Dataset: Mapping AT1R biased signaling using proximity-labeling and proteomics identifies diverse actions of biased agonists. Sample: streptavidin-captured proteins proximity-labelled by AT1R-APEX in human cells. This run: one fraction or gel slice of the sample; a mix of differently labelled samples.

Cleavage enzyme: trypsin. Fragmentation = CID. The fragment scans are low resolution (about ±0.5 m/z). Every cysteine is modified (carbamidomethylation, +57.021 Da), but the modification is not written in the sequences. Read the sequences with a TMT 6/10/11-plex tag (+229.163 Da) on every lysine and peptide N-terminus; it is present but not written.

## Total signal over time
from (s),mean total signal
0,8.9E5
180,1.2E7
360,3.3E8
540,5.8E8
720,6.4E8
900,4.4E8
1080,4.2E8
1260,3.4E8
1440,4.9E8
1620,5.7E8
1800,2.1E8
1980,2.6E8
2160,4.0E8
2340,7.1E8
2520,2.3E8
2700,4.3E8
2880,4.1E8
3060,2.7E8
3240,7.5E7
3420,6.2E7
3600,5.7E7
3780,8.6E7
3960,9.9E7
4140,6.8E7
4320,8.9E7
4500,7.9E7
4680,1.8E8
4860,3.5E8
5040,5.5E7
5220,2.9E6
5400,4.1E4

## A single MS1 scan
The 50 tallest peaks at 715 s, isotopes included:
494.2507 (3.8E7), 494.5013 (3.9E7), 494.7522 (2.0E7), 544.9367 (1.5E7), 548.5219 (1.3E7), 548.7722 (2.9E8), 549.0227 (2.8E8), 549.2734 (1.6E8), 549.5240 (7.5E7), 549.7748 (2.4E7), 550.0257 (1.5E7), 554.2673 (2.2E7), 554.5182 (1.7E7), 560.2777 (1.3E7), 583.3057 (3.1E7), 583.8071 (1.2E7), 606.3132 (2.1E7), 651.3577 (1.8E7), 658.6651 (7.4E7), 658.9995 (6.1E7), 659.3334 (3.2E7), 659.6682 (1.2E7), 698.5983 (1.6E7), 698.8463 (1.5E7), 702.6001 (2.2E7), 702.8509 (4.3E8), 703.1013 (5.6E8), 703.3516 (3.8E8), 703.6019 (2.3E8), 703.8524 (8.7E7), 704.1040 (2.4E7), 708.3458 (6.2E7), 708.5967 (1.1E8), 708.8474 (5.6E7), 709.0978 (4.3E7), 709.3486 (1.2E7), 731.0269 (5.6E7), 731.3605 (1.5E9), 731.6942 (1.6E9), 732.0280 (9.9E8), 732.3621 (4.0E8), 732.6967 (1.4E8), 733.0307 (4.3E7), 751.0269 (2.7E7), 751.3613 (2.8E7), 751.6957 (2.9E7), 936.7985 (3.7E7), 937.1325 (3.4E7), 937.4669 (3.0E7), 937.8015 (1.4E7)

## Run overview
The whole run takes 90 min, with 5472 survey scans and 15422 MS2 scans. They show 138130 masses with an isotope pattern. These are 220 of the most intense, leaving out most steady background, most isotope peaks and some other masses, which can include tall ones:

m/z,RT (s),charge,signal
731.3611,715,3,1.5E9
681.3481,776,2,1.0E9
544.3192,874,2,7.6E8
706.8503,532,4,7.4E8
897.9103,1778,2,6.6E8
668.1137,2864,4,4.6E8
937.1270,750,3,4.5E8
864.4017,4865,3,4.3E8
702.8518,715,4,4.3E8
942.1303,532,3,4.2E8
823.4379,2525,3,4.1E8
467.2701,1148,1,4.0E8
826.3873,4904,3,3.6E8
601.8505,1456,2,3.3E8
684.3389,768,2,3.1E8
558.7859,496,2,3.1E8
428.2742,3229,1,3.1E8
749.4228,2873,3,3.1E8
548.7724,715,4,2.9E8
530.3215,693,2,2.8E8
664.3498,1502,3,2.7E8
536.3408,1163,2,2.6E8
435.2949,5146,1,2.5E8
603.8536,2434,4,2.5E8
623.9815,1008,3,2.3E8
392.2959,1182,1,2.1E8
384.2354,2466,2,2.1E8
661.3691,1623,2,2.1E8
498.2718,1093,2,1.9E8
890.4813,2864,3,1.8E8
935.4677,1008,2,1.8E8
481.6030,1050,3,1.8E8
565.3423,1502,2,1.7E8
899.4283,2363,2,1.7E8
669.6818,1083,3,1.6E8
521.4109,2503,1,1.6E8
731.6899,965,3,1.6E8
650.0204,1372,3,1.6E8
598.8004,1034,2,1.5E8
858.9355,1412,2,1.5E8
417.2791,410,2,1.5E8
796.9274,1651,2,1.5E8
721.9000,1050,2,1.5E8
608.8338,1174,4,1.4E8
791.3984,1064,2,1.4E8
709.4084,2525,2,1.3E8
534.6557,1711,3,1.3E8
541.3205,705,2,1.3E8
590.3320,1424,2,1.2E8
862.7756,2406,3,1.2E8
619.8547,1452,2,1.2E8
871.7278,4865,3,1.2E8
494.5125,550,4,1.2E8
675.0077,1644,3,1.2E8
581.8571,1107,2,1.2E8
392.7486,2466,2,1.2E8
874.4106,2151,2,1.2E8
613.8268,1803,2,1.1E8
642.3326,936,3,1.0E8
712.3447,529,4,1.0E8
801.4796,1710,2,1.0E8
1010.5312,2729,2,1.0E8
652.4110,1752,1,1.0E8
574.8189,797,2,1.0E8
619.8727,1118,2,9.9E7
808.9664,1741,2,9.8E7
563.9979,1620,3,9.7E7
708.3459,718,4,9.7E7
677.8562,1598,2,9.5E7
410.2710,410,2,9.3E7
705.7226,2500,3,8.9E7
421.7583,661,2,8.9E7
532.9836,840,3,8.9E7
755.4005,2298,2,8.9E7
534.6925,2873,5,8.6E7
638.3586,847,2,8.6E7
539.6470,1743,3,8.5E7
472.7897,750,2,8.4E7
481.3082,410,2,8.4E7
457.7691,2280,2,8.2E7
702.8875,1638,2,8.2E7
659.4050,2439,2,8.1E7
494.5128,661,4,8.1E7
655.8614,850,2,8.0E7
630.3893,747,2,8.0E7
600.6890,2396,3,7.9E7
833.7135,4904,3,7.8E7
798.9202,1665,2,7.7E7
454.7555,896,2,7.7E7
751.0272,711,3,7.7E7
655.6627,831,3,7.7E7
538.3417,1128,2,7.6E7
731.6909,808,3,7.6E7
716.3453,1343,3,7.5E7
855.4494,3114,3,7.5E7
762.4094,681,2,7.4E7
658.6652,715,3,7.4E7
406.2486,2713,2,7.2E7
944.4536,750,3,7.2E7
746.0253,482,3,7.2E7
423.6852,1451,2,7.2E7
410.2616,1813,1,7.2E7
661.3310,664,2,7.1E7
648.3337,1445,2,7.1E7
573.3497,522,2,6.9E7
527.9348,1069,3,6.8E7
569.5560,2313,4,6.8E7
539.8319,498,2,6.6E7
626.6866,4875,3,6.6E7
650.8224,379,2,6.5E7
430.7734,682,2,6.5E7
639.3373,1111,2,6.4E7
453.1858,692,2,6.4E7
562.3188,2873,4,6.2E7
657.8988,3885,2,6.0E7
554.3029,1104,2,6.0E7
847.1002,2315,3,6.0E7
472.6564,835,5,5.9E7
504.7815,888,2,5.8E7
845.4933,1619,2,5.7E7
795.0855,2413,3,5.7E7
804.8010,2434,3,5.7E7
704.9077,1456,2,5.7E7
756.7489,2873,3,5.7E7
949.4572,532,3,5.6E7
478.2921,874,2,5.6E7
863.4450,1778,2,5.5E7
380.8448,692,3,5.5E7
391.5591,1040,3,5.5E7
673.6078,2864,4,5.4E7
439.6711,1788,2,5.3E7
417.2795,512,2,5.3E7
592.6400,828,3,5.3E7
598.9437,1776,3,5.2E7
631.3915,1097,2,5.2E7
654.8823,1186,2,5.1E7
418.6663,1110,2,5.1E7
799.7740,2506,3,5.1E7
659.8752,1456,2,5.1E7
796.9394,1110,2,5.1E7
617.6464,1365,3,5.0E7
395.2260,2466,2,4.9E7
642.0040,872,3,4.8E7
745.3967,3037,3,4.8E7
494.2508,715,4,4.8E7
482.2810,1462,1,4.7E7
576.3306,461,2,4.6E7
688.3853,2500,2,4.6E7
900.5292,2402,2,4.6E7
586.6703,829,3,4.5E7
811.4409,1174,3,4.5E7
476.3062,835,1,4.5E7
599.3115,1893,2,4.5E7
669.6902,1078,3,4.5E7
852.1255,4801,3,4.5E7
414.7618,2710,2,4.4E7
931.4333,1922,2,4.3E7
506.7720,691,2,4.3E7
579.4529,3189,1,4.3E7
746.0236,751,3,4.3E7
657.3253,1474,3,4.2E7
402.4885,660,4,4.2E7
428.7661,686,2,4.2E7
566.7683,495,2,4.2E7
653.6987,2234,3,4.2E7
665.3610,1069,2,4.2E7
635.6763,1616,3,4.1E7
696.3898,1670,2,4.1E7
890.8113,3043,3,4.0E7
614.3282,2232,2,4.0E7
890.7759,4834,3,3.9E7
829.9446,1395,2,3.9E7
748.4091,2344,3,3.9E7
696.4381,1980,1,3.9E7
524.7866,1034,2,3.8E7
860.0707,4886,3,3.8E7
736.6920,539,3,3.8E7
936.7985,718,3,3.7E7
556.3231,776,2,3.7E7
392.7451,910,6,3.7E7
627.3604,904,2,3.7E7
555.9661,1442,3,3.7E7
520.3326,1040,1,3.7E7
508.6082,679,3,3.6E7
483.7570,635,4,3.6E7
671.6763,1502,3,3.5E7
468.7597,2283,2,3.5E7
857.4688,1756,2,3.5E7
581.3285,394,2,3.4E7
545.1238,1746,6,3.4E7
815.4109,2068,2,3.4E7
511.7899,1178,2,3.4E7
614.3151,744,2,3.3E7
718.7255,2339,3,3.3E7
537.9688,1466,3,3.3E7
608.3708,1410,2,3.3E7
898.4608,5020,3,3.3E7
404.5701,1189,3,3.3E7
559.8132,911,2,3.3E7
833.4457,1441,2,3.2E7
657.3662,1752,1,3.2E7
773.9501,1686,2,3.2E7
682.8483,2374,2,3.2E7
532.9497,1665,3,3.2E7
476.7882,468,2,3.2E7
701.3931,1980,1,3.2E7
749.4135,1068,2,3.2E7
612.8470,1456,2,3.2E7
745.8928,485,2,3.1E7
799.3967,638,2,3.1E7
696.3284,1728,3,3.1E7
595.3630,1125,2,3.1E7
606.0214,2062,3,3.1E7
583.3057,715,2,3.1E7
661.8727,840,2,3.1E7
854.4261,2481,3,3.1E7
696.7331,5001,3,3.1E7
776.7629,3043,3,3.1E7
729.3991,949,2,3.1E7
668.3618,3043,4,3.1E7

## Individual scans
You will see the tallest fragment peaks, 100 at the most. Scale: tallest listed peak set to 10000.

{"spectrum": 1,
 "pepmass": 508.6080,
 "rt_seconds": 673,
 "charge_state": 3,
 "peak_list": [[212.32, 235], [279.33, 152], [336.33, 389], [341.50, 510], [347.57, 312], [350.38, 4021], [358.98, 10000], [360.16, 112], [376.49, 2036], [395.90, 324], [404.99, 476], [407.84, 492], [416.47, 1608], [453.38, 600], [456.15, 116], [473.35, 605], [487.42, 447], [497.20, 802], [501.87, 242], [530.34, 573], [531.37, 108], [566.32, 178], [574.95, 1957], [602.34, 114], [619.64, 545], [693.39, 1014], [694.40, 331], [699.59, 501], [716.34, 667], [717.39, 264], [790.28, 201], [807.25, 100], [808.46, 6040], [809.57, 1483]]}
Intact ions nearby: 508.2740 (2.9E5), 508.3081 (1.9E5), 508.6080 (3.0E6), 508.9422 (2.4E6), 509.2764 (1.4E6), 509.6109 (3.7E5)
First choice: GSVGYDPNEK, 99%
Source protein: Propionyl-CoA carboxylase alpha chain, mitochondrial (PCCA, P05165)
Peak annotations: y4++ 358.98, y1+ 376.49, b6-H2O++ 395.90, b6++ 404.99, y5++ 416.47, b7++ 453.38, b3+ 473.35, y2-H2O+ 487.42, b4+ 530.34, b4+ iso1 531.37, b9++ 574.95, b5+ 693.39, b5+ iso1 694.40, y4+ 716.34, y4+ iso1 717.39, b6+ 808.46, b6+ iso1 809.57

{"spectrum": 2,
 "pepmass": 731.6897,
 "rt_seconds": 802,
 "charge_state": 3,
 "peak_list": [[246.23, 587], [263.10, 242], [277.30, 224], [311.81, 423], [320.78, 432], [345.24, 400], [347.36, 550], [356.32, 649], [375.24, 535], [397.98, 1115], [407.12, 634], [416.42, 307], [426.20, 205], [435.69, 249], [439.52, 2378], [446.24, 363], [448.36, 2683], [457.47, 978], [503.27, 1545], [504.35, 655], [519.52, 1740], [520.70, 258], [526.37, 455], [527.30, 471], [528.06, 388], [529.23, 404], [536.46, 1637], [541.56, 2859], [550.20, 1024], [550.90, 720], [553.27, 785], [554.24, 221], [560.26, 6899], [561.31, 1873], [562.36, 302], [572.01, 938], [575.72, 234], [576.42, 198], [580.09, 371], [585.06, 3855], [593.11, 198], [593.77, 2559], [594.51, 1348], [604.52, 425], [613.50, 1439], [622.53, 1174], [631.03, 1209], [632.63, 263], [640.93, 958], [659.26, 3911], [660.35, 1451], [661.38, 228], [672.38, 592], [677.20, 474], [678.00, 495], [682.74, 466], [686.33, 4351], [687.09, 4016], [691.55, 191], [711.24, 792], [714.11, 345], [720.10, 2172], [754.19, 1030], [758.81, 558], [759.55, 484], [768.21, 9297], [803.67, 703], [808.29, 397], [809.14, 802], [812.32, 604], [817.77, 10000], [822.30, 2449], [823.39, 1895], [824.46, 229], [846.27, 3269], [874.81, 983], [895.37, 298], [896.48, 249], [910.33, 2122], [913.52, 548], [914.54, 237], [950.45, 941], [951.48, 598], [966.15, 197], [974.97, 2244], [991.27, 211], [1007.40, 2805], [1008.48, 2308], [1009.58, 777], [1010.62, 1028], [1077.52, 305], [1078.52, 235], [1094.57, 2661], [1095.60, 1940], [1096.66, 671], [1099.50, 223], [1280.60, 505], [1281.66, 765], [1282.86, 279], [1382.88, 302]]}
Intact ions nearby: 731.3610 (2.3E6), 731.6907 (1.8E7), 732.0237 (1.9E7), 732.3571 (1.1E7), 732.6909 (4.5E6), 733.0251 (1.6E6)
First choice: N(+0.98)AHSATTWSGQYVGGAEAR, 99%
Source protein: Streptavidin (P22629, Streptomyces avidinii), a common contaminant
Peak annotations: y2+ 246.23, b1+ 345.24, y3+ 375.24, y4+ 446.24, b7++ 457.47, y5+ 503.27, b8++ 550.20, b3+ 553.27, b3+ iso1 554.24, y6+ 560.26, y6+ iso1 561.31, b9++ 593.77, b10-H2O++ 613.50, b10++ 622.53, y12++ 640.93, y7+ 659.26, y7+ iso1 660.35, b11++ 686.33, b5+ 711.24, b12++ 768.21, b6+ 812.32, b13++ 817.77, y8+ 822.30, b14++ 846.27, b15++ 874.81, b7-H2O+ 895.37, b16++ 910.33, b7+ 913.52, b7+ iso1 914.54, y9+ 950.45, y9+ iso1 951.48, y10+ 1007.40, y11+ 1094.57, y11+ iso1 1095.60, b8+ 1099.50, y12+ 1280.60

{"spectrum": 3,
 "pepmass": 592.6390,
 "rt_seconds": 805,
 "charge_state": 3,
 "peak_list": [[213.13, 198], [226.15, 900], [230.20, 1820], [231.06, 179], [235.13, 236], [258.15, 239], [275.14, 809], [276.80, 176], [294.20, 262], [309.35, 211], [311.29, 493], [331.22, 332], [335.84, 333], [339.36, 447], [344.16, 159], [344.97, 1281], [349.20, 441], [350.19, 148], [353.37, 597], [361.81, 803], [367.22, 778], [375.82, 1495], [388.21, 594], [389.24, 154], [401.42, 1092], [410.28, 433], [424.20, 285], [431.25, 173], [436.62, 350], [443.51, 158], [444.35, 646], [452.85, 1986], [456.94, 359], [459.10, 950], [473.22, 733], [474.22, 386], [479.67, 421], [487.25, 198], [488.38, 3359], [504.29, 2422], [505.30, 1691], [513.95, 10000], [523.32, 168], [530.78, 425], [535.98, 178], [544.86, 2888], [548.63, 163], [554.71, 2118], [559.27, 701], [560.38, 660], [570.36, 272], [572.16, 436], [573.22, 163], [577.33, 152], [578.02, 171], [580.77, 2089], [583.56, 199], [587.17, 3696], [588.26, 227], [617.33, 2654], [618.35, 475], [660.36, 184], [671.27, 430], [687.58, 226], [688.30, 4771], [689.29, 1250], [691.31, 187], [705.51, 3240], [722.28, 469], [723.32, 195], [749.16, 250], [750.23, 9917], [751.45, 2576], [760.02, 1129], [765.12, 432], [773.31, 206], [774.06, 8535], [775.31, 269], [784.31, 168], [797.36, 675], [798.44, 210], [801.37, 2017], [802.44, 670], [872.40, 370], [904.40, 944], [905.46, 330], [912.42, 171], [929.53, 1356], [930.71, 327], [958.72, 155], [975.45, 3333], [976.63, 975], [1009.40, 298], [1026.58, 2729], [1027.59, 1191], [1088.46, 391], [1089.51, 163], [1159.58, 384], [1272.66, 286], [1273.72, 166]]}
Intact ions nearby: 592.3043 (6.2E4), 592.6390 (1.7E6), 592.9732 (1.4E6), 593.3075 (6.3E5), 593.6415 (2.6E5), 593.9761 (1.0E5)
First choice: DQNYPGAIAIHHPN, 99%
Source protein: Protease 1 (P15636, Achromobacter lyticus), a common contaminant
Peak annotations: y2+ 230.20, y6++ or b1+ 344.97, y3-H2O+ 349.20, y3-H2O+ iso1 350.19, y3+ 367.22, b4++ 375.82, y7++ 401.42, y8++ 436.62, b6++ 452.85, b2+ 473.22, b7++ 488.38, y4+ 504.29, y10++ 513.95, b8++ 544.86, a3+ 559.27, b9++ 580.77, y5+ 617.33, y5+ iso1 618.35, y6-NH3+ 671.27, y6+ 688.30, y6+ iso1 689.29, b11++ 705.51, b4+ 750.23, b12++ 774.06, y7+ 801.37, y7+ iso1 802.44, y8+ 872.40, b6+ 904.40, b6+ iso1 905.46, y9+ 929.53, y9+ iso1 930.71, b7+ 975.45, b7+ iso1 976.63, y10+ 1026.58, y10+ iso1 1027.59, b8+ 1088.46, b8+ iso1 1089.51, b9+ 1159.58, b10+ 1272.66, b10+ iso1 1273.72

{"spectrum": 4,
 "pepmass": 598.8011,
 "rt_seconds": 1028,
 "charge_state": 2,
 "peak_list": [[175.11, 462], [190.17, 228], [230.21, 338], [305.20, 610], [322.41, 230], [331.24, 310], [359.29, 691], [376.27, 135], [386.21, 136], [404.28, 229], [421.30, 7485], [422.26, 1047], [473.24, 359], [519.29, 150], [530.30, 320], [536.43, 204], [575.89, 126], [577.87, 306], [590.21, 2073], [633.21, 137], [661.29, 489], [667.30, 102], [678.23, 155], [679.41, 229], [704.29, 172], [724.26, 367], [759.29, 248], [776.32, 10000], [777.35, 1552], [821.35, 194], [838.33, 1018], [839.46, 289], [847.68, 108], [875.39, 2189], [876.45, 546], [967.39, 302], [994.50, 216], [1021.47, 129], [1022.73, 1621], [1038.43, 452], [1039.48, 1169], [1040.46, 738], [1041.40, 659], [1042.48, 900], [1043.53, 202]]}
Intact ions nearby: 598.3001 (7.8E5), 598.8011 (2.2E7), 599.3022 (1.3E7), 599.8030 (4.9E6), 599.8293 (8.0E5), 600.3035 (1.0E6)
First choice: ENGMDVFR, 99%
Source protein: Pyruvate carboxylase, mitochondrial (PC, P11498)
Peak annotations: y1+ 175.11, y2-NH3+ 305.20, a1+ 331.24, b1+ 359.29, y3-NH3+ 404.28, y3+ 421.30, y3+ iso1 422.26, b2+ 473.24, y4-NH3+ 519.29, b3+ 530.30, b4+ 661.29, y6+ 724.26, b5-NH3+ 759.29, b5+ 776.32, b5+ iso1 777.35, y7-NH3+ 821.35, y7+ 838.33, y7+ iso1 839.46, b6+ 875.39, b6+ iso1 876.45, a7+ 994.50

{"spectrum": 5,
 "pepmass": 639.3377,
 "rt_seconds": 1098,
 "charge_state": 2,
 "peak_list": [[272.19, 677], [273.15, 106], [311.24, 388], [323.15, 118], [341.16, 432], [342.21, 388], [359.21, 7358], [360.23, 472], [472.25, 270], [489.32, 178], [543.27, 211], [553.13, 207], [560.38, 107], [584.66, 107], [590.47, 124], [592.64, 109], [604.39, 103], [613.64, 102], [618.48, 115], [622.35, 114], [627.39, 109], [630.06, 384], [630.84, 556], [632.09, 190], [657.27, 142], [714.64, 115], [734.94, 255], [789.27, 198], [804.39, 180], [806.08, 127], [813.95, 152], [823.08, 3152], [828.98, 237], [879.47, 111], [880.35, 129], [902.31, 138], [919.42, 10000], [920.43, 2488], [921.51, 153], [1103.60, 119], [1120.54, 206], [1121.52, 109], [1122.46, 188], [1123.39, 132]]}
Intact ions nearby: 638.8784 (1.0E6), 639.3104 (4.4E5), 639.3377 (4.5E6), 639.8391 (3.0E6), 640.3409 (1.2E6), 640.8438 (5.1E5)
First choice: ELANFDPSR, 99%
Source protein: Lipolysis-stimulated lipoprotein receptor (LSR, Q86X29)
Peak annotations: y5++ 311.24, y3-H2O+ 341.16, b1+ or y3+ 359.21, b2+ 472.25, b3+ 543.27, y8+ 919.42, y8+ iso1 920.43

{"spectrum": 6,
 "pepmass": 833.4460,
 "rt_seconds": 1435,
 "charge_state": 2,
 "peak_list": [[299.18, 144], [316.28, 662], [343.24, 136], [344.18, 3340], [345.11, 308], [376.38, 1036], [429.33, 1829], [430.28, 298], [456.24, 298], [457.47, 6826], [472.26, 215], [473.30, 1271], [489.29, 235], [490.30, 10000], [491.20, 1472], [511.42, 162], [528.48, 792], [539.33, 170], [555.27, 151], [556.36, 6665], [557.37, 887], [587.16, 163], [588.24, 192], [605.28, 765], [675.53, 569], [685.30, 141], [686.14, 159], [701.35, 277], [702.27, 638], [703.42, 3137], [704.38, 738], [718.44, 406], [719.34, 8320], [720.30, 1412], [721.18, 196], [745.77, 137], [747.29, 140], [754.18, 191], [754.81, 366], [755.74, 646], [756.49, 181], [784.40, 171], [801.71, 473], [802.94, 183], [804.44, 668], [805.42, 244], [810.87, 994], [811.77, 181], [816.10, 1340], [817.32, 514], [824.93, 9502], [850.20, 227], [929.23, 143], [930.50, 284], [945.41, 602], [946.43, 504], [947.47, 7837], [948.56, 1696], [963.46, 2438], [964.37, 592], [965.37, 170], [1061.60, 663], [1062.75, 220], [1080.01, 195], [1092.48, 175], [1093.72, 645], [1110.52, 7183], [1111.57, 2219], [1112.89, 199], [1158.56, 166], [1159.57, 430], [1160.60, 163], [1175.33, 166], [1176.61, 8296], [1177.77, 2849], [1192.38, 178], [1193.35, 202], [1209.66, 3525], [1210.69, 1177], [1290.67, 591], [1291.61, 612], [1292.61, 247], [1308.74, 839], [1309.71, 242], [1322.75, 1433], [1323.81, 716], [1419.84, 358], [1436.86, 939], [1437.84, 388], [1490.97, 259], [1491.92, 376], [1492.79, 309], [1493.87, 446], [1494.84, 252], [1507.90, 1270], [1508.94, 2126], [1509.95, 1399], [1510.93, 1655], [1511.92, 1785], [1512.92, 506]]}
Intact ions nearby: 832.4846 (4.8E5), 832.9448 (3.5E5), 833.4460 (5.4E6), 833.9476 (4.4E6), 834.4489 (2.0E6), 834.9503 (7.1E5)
First choice: NLVFEDNDNK, 99%
Source protein: Plakophilin-2 (PKP2, Q99959)
Peak annotations: a1+ 316.28, b1+ 344.18, y1+ 376.38, a2+ 429.33, b2+ 457.47, y2-H2O+ 472.26, y2-NH3+ 473.30, y2+ 490.30, y2+ iso1 491.20, a3+ 528.48, b3-NH3+ 539.33, b3+ 556.36, b3+ iso1 557.37, a4+ 675.53, y4-H2O+ 701.35, y4-NH3+ 702.27, b4+ 703.42, b4+ iso1 704.38, y4+ 719.34, y4+ iso1 720.30, a5+ 804.44, b6-NH3+ 930.50, y6-H2O+ 945.41, b6+ 947.47, b6+ iso1 948.56, y6+ 963.46, y6+ iso1 964.37, b7+ 1061.60, b7+ iso1 1062.75, y7+ 1110.52, y7+ iso1 1111.57, b8-H2O+ 1158.56, b8-NH3+ 1159.57, b8-NH3+ iso1 1160.60, b8+ 1176.61, b8+ iso1 1177.77, y8+ 1209.66, y8+ iso1 1210.69, b9+ 1290.67, y9+ 1322.75, y9+ iso1 1323.81

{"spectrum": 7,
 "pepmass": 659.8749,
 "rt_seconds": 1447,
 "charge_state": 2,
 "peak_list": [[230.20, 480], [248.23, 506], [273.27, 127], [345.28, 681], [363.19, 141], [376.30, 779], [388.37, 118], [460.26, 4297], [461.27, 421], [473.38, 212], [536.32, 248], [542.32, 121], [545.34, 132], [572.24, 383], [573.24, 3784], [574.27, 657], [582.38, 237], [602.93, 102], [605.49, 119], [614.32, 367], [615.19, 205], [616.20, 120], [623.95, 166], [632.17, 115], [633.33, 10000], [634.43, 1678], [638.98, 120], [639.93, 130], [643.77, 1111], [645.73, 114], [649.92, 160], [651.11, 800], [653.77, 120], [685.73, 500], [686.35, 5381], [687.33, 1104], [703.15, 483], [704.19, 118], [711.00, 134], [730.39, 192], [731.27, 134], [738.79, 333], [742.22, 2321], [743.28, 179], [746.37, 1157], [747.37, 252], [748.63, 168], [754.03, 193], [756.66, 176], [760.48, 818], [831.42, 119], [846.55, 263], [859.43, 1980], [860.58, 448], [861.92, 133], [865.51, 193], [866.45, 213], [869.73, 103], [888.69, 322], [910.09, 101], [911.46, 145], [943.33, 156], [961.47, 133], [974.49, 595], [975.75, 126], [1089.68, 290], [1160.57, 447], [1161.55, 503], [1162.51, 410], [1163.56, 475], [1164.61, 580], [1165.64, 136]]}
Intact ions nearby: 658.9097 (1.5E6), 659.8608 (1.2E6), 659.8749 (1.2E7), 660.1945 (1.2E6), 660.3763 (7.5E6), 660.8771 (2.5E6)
First choice: DDLIPCK, 99%
Source protein: Peripheral plasma membrane protein CASK (CASK, O14936)
Peak annotations: b1+ 345.28, y1+ 376.30, b2+ 460.26, b2+ iso1 461.27, y2+ 536.32, b3+ 573.24, b3+ iso1 574.27, y3+ 633.33, y3+ iso1 634.43, p-H2O++ 651.11, b4+ 686.35, b4+ iso1 687.33, y4+ 746.37, y4+ iso1 747.37, y5+ 859.43, y5+ iso1 860.58, y6+ 974.49

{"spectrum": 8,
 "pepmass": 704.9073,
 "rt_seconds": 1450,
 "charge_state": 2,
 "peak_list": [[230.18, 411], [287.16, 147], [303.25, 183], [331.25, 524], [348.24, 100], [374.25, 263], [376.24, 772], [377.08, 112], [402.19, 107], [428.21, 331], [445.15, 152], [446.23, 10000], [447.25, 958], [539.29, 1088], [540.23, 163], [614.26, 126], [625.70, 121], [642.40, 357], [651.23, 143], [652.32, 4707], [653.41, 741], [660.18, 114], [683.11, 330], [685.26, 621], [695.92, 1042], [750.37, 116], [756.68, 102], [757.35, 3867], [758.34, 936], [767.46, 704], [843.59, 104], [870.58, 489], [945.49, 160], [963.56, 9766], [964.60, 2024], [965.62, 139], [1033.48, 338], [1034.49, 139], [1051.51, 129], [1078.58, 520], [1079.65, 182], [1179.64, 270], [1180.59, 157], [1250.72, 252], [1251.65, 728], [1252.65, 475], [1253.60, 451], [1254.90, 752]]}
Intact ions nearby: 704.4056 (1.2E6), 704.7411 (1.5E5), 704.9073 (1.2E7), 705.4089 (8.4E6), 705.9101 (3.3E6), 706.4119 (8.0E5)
First choice: TDPVDIYK, 99%
Source protein: Ras GTPase-activating-like protein IQGAP1 (IQGAP1, P46940)
Peak annotations: a1+ 303.25, b1+ 331.25, y1+ 376.24, y1+ iso1 377.08, b2-H2O+ 428.21, b2+ 446.23, b2+ iso1 447.25, y2+ 539.29, y2+ iso1 540.23, b4+ 642.40, y3+ 652.32, y3+ iso1 653.41, p-H2O++ 695.92, b5+ 757.35, b5+ iso1 758.34, y4+ 767.46, b6+ 870.58, y6+ 963.56, y6+ iso1 964.60, b7+ 1033.48, b7+ iso1 1034.49, y7+ 1078.58, y7+ iso1 1079.65

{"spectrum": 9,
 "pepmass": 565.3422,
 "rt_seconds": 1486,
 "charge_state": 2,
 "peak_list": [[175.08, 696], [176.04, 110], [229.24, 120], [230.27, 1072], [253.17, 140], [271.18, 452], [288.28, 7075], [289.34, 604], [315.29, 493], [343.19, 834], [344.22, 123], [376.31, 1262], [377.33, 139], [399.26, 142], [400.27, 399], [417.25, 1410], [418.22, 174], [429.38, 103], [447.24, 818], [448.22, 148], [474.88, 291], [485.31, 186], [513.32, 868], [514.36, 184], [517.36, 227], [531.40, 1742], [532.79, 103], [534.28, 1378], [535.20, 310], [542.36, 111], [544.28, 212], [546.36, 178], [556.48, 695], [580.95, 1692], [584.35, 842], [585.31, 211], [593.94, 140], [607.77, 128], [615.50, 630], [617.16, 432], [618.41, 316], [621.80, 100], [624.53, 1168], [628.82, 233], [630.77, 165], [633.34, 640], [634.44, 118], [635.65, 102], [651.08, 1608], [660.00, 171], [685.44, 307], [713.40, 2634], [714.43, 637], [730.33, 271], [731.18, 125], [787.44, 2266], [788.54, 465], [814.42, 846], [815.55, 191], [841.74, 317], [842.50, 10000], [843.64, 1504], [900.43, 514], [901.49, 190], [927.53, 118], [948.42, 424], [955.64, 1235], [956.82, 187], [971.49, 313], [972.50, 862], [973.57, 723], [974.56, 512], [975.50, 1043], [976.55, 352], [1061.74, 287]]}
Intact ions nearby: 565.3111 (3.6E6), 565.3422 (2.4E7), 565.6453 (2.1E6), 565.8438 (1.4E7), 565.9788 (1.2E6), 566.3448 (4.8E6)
First choice: IGLAEEIR, 99%
Source protein: Acetyl-CoA carboxylase 1 (ACACA, Q13085)
Peak annotations: y1+ 175.08, y2-NH3+ 271.18, y2+ 288.28, a1+ 315.29, b1+ 343.19, b2+ 400.27, y3+ 417.25, y3+ iso1 418.22, b3+ 513.32, b3+ iso1 514.36, b4+ 584.35, b4+ iso1 585.31, a5+ 685.44, b5+ 713.40, b5+ iso1 714.43, y6+ 730.33, y6+ iso1 731.18, y7+ 787.44, y7+ iso1 788.54, a6+ 814.42, b6+ 842.50, b6+ iso1 843.64, b7+ 955.64, b7+ iso1 956.82

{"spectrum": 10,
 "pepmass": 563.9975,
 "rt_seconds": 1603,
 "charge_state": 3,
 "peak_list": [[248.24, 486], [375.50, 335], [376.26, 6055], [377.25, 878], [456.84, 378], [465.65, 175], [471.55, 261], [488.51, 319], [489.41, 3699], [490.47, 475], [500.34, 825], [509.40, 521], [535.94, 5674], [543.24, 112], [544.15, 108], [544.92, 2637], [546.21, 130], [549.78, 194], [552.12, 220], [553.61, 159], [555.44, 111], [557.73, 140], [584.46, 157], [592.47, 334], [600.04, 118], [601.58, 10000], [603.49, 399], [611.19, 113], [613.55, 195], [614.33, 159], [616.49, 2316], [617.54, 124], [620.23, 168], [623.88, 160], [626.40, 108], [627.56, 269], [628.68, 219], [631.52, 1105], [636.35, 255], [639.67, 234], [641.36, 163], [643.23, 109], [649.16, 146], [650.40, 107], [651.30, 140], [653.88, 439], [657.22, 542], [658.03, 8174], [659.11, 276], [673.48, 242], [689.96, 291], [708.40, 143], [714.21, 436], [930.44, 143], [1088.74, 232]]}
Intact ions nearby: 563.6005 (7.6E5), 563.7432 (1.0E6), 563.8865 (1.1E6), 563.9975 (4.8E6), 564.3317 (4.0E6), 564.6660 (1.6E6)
First choice: AVAGDASESALLK, 99%
Source protein: Sodium/potassium-transporting ATPase subunit alpha-1 (ATP1A1, P05023)
Peak annotations: y1+ 376.26, y1+ iso1 377.25, b8-H2O++ 456.84, y2+ 489.41, y2+ iso1 490.47, b9-H2O++ or a4+ 500.34, b9++ 509.40, b10-H2O++ 535.94, b10++ 544.92, b11-H2O++ 592.47, b11++ 601.58, b12++ 658.03, y4+ 673.48, b10+ 1088.74

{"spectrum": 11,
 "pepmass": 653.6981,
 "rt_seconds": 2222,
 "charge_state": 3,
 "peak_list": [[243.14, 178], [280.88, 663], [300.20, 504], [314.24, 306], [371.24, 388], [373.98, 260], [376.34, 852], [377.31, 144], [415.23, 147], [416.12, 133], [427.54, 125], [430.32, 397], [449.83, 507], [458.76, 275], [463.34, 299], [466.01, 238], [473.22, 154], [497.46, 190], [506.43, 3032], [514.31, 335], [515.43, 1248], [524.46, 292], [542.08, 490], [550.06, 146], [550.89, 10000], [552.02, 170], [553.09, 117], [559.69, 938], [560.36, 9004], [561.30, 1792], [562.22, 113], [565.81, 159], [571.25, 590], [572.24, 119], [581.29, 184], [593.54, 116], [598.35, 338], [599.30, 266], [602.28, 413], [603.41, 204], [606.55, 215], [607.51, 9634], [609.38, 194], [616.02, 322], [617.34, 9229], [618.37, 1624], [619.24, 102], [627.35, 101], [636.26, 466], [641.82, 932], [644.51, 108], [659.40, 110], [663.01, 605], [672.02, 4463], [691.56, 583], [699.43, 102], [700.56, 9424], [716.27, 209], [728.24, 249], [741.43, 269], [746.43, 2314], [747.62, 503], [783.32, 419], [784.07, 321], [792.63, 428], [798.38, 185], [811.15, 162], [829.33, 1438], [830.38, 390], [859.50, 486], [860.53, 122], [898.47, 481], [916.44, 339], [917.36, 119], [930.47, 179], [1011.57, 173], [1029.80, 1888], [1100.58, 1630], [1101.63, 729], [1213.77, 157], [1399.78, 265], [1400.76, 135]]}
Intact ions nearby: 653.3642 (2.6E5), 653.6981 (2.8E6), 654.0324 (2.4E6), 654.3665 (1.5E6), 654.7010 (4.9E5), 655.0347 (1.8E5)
First choice: DAGEGGLSLAIEGPSK, 99%
Source protein: Filamin-A (FLNA, P21333)
Peak annotations: y3++ 280.88, y1+ 376.34, y1+ iso1 377.31, y6++ 430.32, b8-H2O++ 449.83, b8++ 458.76, y2+ 463.34, y7++ 466.01, b9-H2O++ 506.43, b9++ 515.43, b10++ 550.89, y3+ 560.36, y3+ iso1 561.30, b11-H2O++ 598.35, b4+ 602.28, b4+ iso1 603.41, b11++ 607.51, y4+ 617.34, y4+ iso1 618.37, y11-H2O++ 641.82, b12-H2O++ 663.01, b12++ 672.02, b13-H2O++ 691.56, b13++ 700.56, b6+ 716.27, y5+ 746.43, y5+ iso1 747.62, b15++ 792.63, b7+ 829.33, b7+ iso1 830.38, y6+ 859.50, y6+ iso1 860.53, b8-H2O+ 898.47, b8+ 916.44, b8+ iso1 917.36, b10+ 1100.58, b10+ iso1 1101.63, b13+ 1399.78, b13+ iso1 1400.76

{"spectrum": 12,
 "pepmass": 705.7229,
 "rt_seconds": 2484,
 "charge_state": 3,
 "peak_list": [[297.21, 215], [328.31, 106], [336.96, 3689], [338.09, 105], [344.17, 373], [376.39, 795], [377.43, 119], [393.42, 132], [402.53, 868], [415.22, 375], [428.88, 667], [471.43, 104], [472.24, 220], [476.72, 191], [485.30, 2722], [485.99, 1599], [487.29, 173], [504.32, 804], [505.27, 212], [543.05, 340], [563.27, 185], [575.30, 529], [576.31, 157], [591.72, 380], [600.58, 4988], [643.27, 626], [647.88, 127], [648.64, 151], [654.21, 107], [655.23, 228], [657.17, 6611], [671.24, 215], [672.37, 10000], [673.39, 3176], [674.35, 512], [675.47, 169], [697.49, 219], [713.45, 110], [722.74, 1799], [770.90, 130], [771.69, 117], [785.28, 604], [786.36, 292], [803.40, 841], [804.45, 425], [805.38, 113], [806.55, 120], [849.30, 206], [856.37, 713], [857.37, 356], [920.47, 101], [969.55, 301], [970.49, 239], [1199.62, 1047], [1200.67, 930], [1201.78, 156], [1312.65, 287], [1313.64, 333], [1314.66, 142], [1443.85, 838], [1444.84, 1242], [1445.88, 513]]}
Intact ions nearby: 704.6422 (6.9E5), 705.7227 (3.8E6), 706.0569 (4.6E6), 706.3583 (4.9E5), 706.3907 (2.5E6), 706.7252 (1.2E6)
First choice: LEQGQAIDDLMPAQK, 99%
Source protein: Creatine kinase B-type (CKB, P12277)
Peak annotations: y4++ 336.96, y1+ 376.39, y1+ iso1 377.43, y5++ 402.53, b2+ 472.24, b7++ 485.30, y2+ 504.32, y2+ iso1 505.27, b8++ 543.05, y3+ 575.30, y3+ iso1 576.31, b9++ 600.58, b10++ or b4+ 657.17, y4+ 672.37, y4+ iso1 673.39, b11++ 722.74, y5+ 803.40, y5+ iso1 804.45, b6+ 856.37, b6+ iso1 857.37, b7+ 969.55, b7+ iso1 970.49, b9+ 1199.62, b9+ iso1 1200.67, b10+ 1312.65, y10-NH3+ 1313.64, y10-NH3+ iso1 1314.66, b11+ 1443.85

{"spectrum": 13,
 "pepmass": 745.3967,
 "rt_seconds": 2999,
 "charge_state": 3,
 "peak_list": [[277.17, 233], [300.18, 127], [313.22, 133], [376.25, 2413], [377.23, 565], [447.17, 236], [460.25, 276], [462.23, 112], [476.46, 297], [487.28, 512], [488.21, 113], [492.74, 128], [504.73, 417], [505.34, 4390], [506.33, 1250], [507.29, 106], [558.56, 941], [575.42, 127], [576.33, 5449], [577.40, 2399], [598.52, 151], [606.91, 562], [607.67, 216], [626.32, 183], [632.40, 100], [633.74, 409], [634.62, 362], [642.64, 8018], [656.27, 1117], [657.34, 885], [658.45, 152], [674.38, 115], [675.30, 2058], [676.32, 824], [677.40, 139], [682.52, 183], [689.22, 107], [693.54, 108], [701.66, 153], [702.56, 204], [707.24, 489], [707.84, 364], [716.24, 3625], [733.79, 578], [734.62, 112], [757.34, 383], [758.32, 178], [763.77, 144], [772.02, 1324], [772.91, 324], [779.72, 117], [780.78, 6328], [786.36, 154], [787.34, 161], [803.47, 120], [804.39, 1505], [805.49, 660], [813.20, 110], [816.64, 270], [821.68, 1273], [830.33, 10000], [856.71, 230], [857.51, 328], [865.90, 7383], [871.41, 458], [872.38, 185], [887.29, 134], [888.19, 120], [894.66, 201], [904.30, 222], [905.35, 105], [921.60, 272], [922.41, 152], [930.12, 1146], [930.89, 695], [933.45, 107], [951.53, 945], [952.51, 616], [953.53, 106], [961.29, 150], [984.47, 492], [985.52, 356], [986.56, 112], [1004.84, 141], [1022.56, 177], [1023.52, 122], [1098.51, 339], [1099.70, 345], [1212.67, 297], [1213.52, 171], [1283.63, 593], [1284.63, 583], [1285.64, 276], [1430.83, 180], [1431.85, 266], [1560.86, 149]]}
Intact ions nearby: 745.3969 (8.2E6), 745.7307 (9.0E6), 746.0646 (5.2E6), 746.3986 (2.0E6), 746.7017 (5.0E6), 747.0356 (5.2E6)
First choice: DDPVTNLNNAFEVAEK, 99%
Source protein: Alpha-actinin-4 (ACTN4, O43707)
Peak annotations: y1+ 376.25, y1+ iso1 377.23, b2+ 460.25, y6++ 476.46, y2-H2O+ 487.28, y2-H2O+ iso1 488.21, y2+ 505.34, y2+ iso1 506.33, y3+ 576.33, y3+ iso1 577.40, b9++ 606.91, b10++ 642.64, b4+ 656.27, y4+ 675.30, y4+ iso1 676.32, b11++ 716.24, b5+ 757.34, b5+ iso1 758.32, b12++ 780.78, y5+ 804.39, y5+ iso1 805.49, b13++ 830.33, b14++ 865.90, b6+ 871.41, b6+ iso1 872.38, b15++ 930.12, y6+ 951.53, y6+ iso1 952.51, b7+ 984.47, b7+ iso1 985.52, b8+ 1098.51, b9+ 1212.67, b9+ iso1 1213.52, b10+ 1283.63, b10+ iso1 1284.63

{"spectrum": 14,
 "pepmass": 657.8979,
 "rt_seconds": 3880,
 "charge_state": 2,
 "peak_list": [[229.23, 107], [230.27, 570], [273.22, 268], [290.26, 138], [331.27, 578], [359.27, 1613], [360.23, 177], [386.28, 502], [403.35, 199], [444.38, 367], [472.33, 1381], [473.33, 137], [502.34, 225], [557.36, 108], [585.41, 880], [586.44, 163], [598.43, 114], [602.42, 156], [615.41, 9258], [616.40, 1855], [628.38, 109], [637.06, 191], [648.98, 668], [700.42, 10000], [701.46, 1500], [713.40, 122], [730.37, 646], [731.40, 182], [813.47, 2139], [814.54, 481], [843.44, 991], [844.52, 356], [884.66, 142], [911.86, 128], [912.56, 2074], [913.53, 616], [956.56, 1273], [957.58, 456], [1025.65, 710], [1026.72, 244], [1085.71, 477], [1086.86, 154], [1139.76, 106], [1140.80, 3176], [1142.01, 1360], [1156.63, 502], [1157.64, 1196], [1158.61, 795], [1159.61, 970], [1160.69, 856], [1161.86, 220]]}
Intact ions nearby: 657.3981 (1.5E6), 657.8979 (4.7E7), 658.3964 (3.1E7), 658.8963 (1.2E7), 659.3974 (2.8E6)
First choice: EIIDLVLDR, 99%
Source protein: Tubulin alpha-1B chain (TUBA1B, P68363) (or a close relative)
Peak annotations: y2-NH3+ 273.22, a1+ 331.27, b1+ 359.27, b1+ iso1 360.23, y3-NH3+ 386.28, a2+ 444.38, b2+ 472.33, b2+ iso1 473.33, y4+ 502.34, a3+ 557.36, b3+ 585.41, b3+ iso1 586.44, y5+ 615.41, y5+ iso1 616.40, p-H2O++ 648.98, b4+ 700.42, b4+ iso1 701.46, y6+ 730.37, y6+ iso1 731.40, b5+ 813.47, b5+ iso1 814.54, y7+ 843.44, y7+ iso1 844.52, b6+ 912.56, b6+ iso1 913.53, y8+ 956.56, y8+ iso1 957.58, b7+ 1025.65, b7+ iso1 1026.72, b8+ 1140.80

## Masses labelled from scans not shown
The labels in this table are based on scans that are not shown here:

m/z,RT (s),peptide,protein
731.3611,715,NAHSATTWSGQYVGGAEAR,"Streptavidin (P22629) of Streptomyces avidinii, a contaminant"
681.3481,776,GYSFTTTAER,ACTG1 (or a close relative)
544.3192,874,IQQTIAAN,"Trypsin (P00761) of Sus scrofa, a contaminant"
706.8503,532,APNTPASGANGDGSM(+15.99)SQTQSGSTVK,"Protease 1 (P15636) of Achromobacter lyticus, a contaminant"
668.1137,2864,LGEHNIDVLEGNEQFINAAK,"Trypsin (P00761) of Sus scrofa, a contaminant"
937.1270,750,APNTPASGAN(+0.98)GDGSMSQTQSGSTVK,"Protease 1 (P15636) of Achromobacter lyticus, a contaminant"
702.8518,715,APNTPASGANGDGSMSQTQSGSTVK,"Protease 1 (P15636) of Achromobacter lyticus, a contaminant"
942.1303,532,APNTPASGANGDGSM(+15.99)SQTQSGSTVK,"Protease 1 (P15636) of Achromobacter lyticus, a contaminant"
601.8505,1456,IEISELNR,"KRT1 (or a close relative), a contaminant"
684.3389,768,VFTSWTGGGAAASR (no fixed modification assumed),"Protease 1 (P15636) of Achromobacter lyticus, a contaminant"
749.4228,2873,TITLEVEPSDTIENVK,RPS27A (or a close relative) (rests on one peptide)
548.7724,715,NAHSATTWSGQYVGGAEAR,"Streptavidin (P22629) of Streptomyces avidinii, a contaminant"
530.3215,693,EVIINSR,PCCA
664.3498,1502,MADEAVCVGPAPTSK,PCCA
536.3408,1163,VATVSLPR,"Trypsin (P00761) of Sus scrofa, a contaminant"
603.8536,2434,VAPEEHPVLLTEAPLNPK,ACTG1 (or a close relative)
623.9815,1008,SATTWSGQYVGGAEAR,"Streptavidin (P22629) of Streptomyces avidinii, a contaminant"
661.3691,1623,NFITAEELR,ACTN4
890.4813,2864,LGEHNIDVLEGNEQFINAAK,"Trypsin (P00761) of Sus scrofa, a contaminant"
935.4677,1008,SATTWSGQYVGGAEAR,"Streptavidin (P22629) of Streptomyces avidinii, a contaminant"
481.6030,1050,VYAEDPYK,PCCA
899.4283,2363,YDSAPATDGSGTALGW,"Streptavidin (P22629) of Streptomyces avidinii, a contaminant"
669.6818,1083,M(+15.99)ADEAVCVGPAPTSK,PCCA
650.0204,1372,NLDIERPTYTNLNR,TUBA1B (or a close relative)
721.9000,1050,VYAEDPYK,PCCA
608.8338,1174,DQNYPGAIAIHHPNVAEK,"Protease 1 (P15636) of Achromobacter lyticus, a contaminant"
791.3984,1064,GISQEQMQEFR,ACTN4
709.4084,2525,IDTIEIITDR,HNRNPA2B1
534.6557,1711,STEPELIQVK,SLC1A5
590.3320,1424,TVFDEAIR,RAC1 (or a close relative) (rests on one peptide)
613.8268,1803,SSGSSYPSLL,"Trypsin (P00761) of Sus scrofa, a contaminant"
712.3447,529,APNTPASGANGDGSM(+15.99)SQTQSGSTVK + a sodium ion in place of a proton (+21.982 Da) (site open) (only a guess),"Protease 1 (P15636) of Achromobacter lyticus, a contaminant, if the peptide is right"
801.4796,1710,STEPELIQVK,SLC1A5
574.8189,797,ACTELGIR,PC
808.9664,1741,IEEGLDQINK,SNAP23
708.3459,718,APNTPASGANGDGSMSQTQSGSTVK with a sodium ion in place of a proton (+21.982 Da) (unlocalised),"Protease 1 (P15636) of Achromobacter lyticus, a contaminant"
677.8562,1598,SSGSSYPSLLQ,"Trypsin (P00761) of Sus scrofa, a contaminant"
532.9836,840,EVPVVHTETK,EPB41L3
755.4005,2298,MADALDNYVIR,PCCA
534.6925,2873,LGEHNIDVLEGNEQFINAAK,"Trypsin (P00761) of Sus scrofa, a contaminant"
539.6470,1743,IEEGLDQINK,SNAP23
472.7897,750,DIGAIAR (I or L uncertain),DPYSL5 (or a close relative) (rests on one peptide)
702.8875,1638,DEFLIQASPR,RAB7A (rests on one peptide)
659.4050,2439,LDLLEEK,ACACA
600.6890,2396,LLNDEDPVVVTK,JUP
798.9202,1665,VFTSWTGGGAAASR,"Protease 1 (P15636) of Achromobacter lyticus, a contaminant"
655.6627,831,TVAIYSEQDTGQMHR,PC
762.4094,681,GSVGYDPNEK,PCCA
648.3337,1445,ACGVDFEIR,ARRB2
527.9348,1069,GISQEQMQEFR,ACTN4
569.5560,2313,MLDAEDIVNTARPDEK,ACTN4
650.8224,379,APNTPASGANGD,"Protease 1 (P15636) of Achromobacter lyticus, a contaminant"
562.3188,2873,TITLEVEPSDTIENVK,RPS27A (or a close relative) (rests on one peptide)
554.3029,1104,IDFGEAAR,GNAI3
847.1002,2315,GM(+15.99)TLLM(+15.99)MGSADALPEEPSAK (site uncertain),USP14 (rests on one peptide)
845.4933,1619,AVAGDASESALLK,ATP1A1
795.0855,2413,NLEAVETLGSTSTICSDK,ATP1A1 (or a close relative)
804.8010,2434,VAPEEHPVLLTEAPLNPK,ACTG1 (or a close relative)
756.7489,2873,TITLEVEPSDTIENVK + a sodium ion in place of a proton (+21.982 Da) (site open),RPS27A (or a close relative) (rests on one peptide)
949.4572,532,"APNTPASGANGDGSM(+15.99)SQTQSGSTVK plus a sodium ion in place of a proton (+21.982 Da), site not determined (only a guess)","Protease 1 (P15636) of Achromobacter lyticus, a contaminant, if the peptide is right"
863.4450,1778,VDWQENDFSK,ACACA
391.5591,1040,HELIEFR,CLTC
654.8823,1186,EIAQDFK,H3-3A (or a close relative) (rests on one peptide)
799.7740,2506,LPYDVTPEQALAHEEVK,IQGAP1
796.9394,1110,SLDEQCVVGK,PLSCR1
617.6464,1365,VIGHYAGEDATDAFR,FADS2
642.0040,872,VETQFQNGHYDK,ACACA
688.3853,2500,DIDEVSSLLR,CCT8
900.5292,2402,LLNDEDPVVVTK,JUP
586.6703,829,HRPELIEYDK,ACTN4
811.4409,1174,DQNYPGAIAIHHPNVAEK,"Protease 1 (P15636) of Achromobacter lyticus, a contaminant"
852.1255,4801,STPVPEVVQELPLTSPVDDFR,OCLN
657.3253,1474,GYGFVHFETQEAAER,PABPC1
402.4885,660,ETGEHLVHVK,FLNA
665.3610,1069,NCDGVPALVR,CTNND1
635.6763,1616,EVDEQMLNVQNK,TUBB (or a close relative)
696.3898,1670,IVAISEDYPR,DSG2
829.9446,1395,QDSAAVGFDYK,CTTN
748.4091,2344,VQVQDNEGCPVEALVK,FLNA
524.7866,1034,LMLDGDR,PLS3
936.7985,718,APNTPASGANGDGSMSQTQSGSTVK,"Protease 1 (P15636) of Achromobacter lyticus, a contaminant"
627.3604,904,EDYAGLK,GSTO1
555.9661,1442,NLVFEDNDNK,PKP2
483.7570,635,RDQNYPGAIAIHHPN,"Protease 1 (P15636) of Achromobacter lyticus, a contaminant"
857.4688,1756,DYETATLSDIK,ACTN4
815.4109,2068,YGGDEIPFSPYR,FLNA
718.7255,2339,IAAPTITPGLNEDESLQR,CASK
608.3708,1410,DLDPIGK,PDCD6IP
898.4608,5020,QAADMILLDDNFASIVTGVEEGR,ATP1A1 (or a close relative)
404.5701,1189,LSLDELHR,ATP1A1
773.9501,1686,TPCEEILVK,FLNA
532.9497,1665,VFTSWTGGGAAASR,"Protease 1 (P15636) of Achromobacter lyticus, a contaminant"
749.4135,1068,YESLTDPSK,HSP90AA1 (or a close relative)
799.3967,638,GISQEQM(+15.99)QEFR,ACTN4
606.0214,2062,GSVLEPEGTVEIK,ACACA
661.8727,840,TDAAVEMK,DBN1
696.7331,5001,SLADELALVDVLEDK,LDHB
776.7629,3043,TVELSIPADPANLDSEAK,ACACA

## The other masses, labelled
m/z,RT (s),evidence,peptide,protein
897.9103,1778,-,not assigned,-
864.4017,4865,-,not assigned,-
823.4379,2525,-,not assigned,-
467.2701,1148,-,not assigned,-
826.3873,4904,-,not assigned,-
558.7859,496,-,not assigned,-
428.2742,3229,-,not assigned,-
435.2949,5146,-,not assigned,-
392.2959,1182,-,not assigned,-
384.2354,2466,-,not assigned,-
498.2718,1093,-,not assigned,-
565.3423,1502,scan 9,IGLAEEIR,ACACA
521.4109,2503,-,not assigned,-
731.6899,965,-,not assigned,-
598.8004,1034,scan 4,ENGMDVFR,PC
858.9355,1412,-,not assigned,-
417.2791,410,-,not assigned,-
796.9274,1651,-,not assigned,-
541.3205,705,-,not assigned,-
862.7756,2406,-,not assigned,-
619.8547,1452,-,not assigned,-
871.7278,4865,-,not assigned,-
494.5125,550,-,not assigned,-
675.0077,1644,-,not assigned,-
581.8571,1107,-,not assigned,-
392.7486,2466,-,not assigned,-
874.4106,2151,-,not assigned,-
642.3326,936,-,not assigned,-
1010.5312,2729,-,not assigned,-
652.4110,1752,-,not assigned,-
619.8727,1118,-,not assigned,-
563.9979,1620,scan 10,AVAGDASESALLK,ATP1A1
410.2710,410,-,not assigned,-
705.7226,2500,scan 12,LEQGQAIDDLMPAQK,CKB
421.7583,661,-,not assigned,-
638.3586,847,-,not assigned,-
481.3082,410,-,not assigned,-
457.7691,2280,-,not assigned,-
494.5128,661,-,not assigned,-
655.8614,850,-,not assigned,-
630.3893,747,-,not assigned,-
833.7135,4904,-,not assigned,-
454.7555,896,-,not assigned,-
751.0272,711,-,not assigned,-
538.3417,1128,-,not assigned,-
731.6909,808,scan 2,N(+0.98)AHSATTWSGQYVGGAEAR,"Streptavidin (P22629) of Streptomyces avidinii, a contaminant"
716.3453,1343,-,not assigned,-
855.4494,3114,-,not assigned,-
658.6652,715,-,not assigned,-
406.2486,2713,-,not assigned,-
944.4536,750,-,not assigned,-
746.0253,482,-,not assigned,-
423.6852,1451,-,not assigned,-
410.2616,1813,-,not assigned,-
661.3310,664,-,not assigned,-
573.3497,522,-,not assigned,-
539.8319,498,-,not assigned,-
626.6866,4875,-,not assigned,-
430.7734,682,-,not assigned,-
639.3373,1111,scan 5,ELANFDPSR,LSR
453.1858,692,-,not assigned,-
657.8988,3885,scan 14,EIIDLVLDR,TUBA1B (or a close relative)
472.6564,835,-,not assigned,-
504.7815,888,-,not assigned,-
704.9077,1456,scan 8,TDPVDIYK,IQGAP1
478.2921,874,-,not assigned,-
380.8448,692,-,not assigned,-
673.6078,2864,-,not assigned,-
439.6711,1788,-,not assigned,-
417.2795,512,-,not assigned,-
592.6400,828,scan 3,DQNYPGAIAIHHPN,"Protease 1 (P15636) of Achromobacter lyticus, a contaminant"
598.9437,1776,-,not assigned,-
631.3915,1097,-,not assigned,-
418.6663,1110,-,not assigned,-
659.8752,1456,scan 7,DDLIPCK,CASK
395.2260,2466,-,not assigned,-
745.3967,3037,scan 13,DDPVTNLNNAFEVAEK,ACTN4
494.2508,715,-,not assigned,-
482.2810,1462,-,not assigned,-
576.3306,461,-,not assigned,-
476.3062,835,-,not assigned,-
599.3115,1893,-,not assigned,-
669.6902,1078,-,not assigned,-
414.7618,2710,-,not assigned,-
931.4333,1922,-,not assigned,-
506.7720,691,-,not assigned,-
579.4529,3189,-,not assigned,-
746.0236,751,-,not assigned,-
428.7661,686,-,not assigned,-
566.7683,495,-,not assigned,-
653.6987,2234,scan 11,DAGEGGLSLAIEGPSK,FLNA
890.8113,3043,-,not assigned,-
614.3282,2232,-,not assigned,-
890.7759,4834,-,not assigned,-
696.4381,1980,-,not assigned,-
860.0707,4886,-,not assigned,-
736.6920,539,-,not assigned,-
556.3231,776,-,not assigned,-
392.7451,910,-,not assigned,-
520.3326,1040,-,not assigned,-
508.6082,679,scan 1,GSVGYDPNEK,PCCA
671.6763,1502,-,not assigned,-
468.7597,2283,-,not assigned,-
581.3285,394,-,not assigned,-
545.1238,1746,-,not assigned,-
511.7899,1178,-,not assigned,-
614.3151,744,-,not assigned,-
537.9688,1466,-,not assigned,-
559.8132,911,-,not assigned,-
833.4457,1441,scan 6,NLVFEDNDNK,PKP2
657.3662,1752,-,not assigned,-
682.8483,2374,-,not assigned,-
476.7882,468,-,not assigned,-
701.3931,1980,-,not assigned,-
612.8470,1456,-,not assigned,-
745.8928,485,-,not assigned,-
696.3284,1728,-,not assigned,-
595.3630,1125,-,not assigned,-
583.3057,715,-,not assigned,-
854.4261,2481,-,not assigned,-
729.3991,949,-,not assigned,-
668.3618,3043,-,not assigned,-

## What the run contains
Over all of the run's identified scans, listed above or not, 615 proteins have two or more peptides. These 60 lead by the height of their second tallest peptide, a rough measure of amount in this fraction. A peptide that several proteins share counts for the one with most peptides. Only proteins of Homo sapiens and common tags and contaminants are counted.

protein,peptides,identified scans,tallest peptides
"Trypsin (P00761, Sus scrofa), a common contaminant",11,39,7.6E8 4.6E8 2.6E8
"Protease 1 (P15636, Achromobacter lyticus), a common contaminant",30,59,7.4E8 3.1E8 1.4E8
"Propionyl-CoA carboxylase alpha chain, mitochondrial (PCCA, P05165)",41,83,2.8E8 2.7E8 1.5E8
"Actin, cytoplasmic 2 (ACTG1, P63261)",21,38,1.0E9 2.5E8 9.6E7
"Streptavidin (P22629, Streptomyces avidinii), a common contaminant",17,51,1.5E9 1.8E8 1.7E8
"Alpha-actinin-4 (ACTN4, O43707)",38,98,2.1E8 1.4E8 1.2E8
"Pyruvate carboxylase, mitochondrial (PC, P11498)",48,92,1.5E8 1.0E8 7.8E7
"Acetyl-CoA carboxylase 1 (ACACA, Q13085)",58,81,1.7E8 8.3E7 8.1E7
"Tubulin alpha-1B chain (TUBA1B, P68363) (or a close relative)",16,27,1.6E8 6.0E7 2.3E7
"Sodium/potassium-transporting ATPase subunit alpha-1 (ATP1A1, P05023)",18,36,9.7E7 5.7E7 3.3E7
"Clathrin heavy chain 1 (CLTC, Q00610)",30,46,7.1E7 5.5E7 3.7E7
"Heat shock 70 kDa protein 1A (HSPA1A, P0DMV8)",14,22,1.0E8 5.2E7 1.5E7
"Ras GTPase-activating-like protein IQGAP1 (IQGAP1, P46940)",25,38,5.7E7 5.1E7 3.5E7
"Filamin-A (FLNA, P21333)",42,57,4.2E7 4.2E7 3.9E7
"Peripheral plasma membrane protein CASK (CASK, O14936)",11,15,5.1E7 3.3E7 9.2E6
"Heat shock protein HSP 90-alpha (HSP90AA1, P07900)",10,14,4.8E7 3.2E7 2.9E7
"Keratin, type II cytoskeletal 1 (KRT1, P04264), a common contaminant",19,27,3.3E8 2.8E7 2.3E7
"Catenin delta-1 (CTNND1, O60716)",17,26,4.2E7 2.8E7 2.7E7
"Methylcrotonoyl-CoA carboxylase subunit alpha, mitochondrial (MCCC1, Q96RQ3)",15,24,3.0E7 2.7E7 2.4E7
"14-3-3 protein epsilon (YWHAE, P62258)",9,22,2.7E7 2.6E7 2.4E7
"Src substrate cortactin (CTTN, Q14247)",12,16,3.9E7 2.6E7 2.3E7
"Annexin A2 (ANXA2, P07355)",8,14,2.8E7 2.6E7 2.1E7
"Glutathione S-transferase omega-1 (GSTO1, P78417)",6,6,3.7E7 2.6E7 1.3E7
"Neutral amino acid transporter B(0) (SLC1A5, Q15758)",10,15,1.3E8 2.4E7 1.4E7
"Isoform 2 of Tropomyosin alpha-3 chain (TPM3, P06753-2)",4,7,1.4E8 2.4E7 2.1E7
"Band 4.1-like protein 2 (EPB41L2, O43491)",20,30,6.3E7 2.1E7 2.0E7
"Insulin receptor substrate 4 (IRS4, O14654)",21,38,2.5E7 2.0E7 1.7E7
"Keratin, type I cytoskeletal 10 (KRT10, P13645), a common contaminant",13,16,2.9E7 2.0E7 1.3E7
"Heterogeneous nuclear ribonucleoprotein Q (SYNCRIP, O60506)",8,14,2.0E7 2.0E7 6.0E6
"T-complex protein 1 subunit theta (CCT8, P50990)",5,7,4.6E7 2.0E7 1.7E7
"Acyl-CoA 6-desaturase (FADS2, O95864)",4,6,5.0E7 1.9E7 8.1E5
"Alpha-actinin-1 (ACTN1, P12814)",13,21,2.2E7 1.8E7 1.4E7
"Lipolysis-stimulated lipoprotein receptor (LSR, Q86X29)",11,13,6.4E7 1.8E7 1.8E7
"Programmed cell death 6-interacting protein (PDCD6IP, Q8WUM4)",9,13,3.3E7 1.8E7 6.1E6
"Occludin (OCLN, Q16625)",5,10,4.5E7 1.7E7 7.5E6
"Band 4.1-like protein 3 (EPB41L3, Q9Y2J2)",14,19,8.9E7 1.6E7 8.0E6
"Keratin, type II cytoskeletal 2 epidermal (KRT2, P35908), a common contaminant",8,11,2.6E7 1.6E7 7.5E6
"LIM and SH3 domain protein 1 (LASP1, Q14847)",6,10,1.4E7 1.3E7 1.2E7
"Vimentin (VIM, P08670)",7,8,1.8E7 1.3E7 7.8E6
"Phospholipid scramblase 1 (PLSCR1, O15162)",4,7,5.1E7 1.3E7 4.2E6
"Histone H4 (H4C1, P62805)",4,4,1.8E7 1.3E7 2.3E6
"Protein scribble homolog (SCRIB, Q14160)",15,17,2.9E7 1.2E7 1.2E7
"Protein kinase C and casein kinase substrate in neurons protein 2 (PACSIN2, Q9UNF0)",8,12,2.3E7 1.2E7 9.6E6
"Solute carrier family 12 member 2 (SLC12A2, P55011)",8,12,1.6E7 1.2E7 1.1E7
"Heat shock cognate 71 kDa protein (HSPA8, P11142)",7,11,2.7E7 1.2E7 4.4E6
"PDZ and LIM domain protein 1 (PDLIM1, O00151)",6,8,1.4E7 1.2E7 1.1E6
"Fermitin family homolog 2 (FERMT2, Q96AC1)",5,7,2.2E7 1.2E7 1.9E6
"Elongation factor 2 (EEF2, P13639)",5,7,1.2E7 1.2E7 2.1E6
"Keratin, type I cytoskeletal 9 (KRT9, P35527), a common contaminant",14,18,1.6E7 1.1E7 9.8E6
"Ezrin (EZR, P15311)",13,17,1.7E7 1.1E7 1.1E7
"Plakophilin-2 (PKP2, Q99959)",11,14,3.7E7 1.1E7 1.0E7
"Tight junction protein 2 (TJP2, Q9UDY2)",11,14,1.2E7 1.1E7 7.2E6
"Desmoglein-2 (DSG2, Q14126)",11,14,4.1E7 1.1E7 4.3E6
"Lanosterol 14-alpha demethylase (CYP51A1, Q16850)",5,8,1.7E7 1.1E7 2.0E6
"Transforming protein RhoA (RHOA, P61586)",6,7,3.3E7 1.1E7 5.0E6
"Heat shock protein HSP 90-beta (HSP90AB1, P08238)",5,7,1.3E7 1.1E7 3.7E6
"Spectrin alpha chain, non-erythrocytic 1 (SPTAN1, Q13813)",28,38,1.2E7 1.0E7 8.1E6
"Calumenin (CALU, O43852)",8,11,1.5E7 1.0E7 9.6E6
"Lipoma-preferred partner (LPP, Q93052)",6,10,1.9E7 1.0E7 1.2E6
"Synaptosomal-associated protein 23 (SNAP23, O00161)",7,14,9.8E7 9.8E6 3.2E6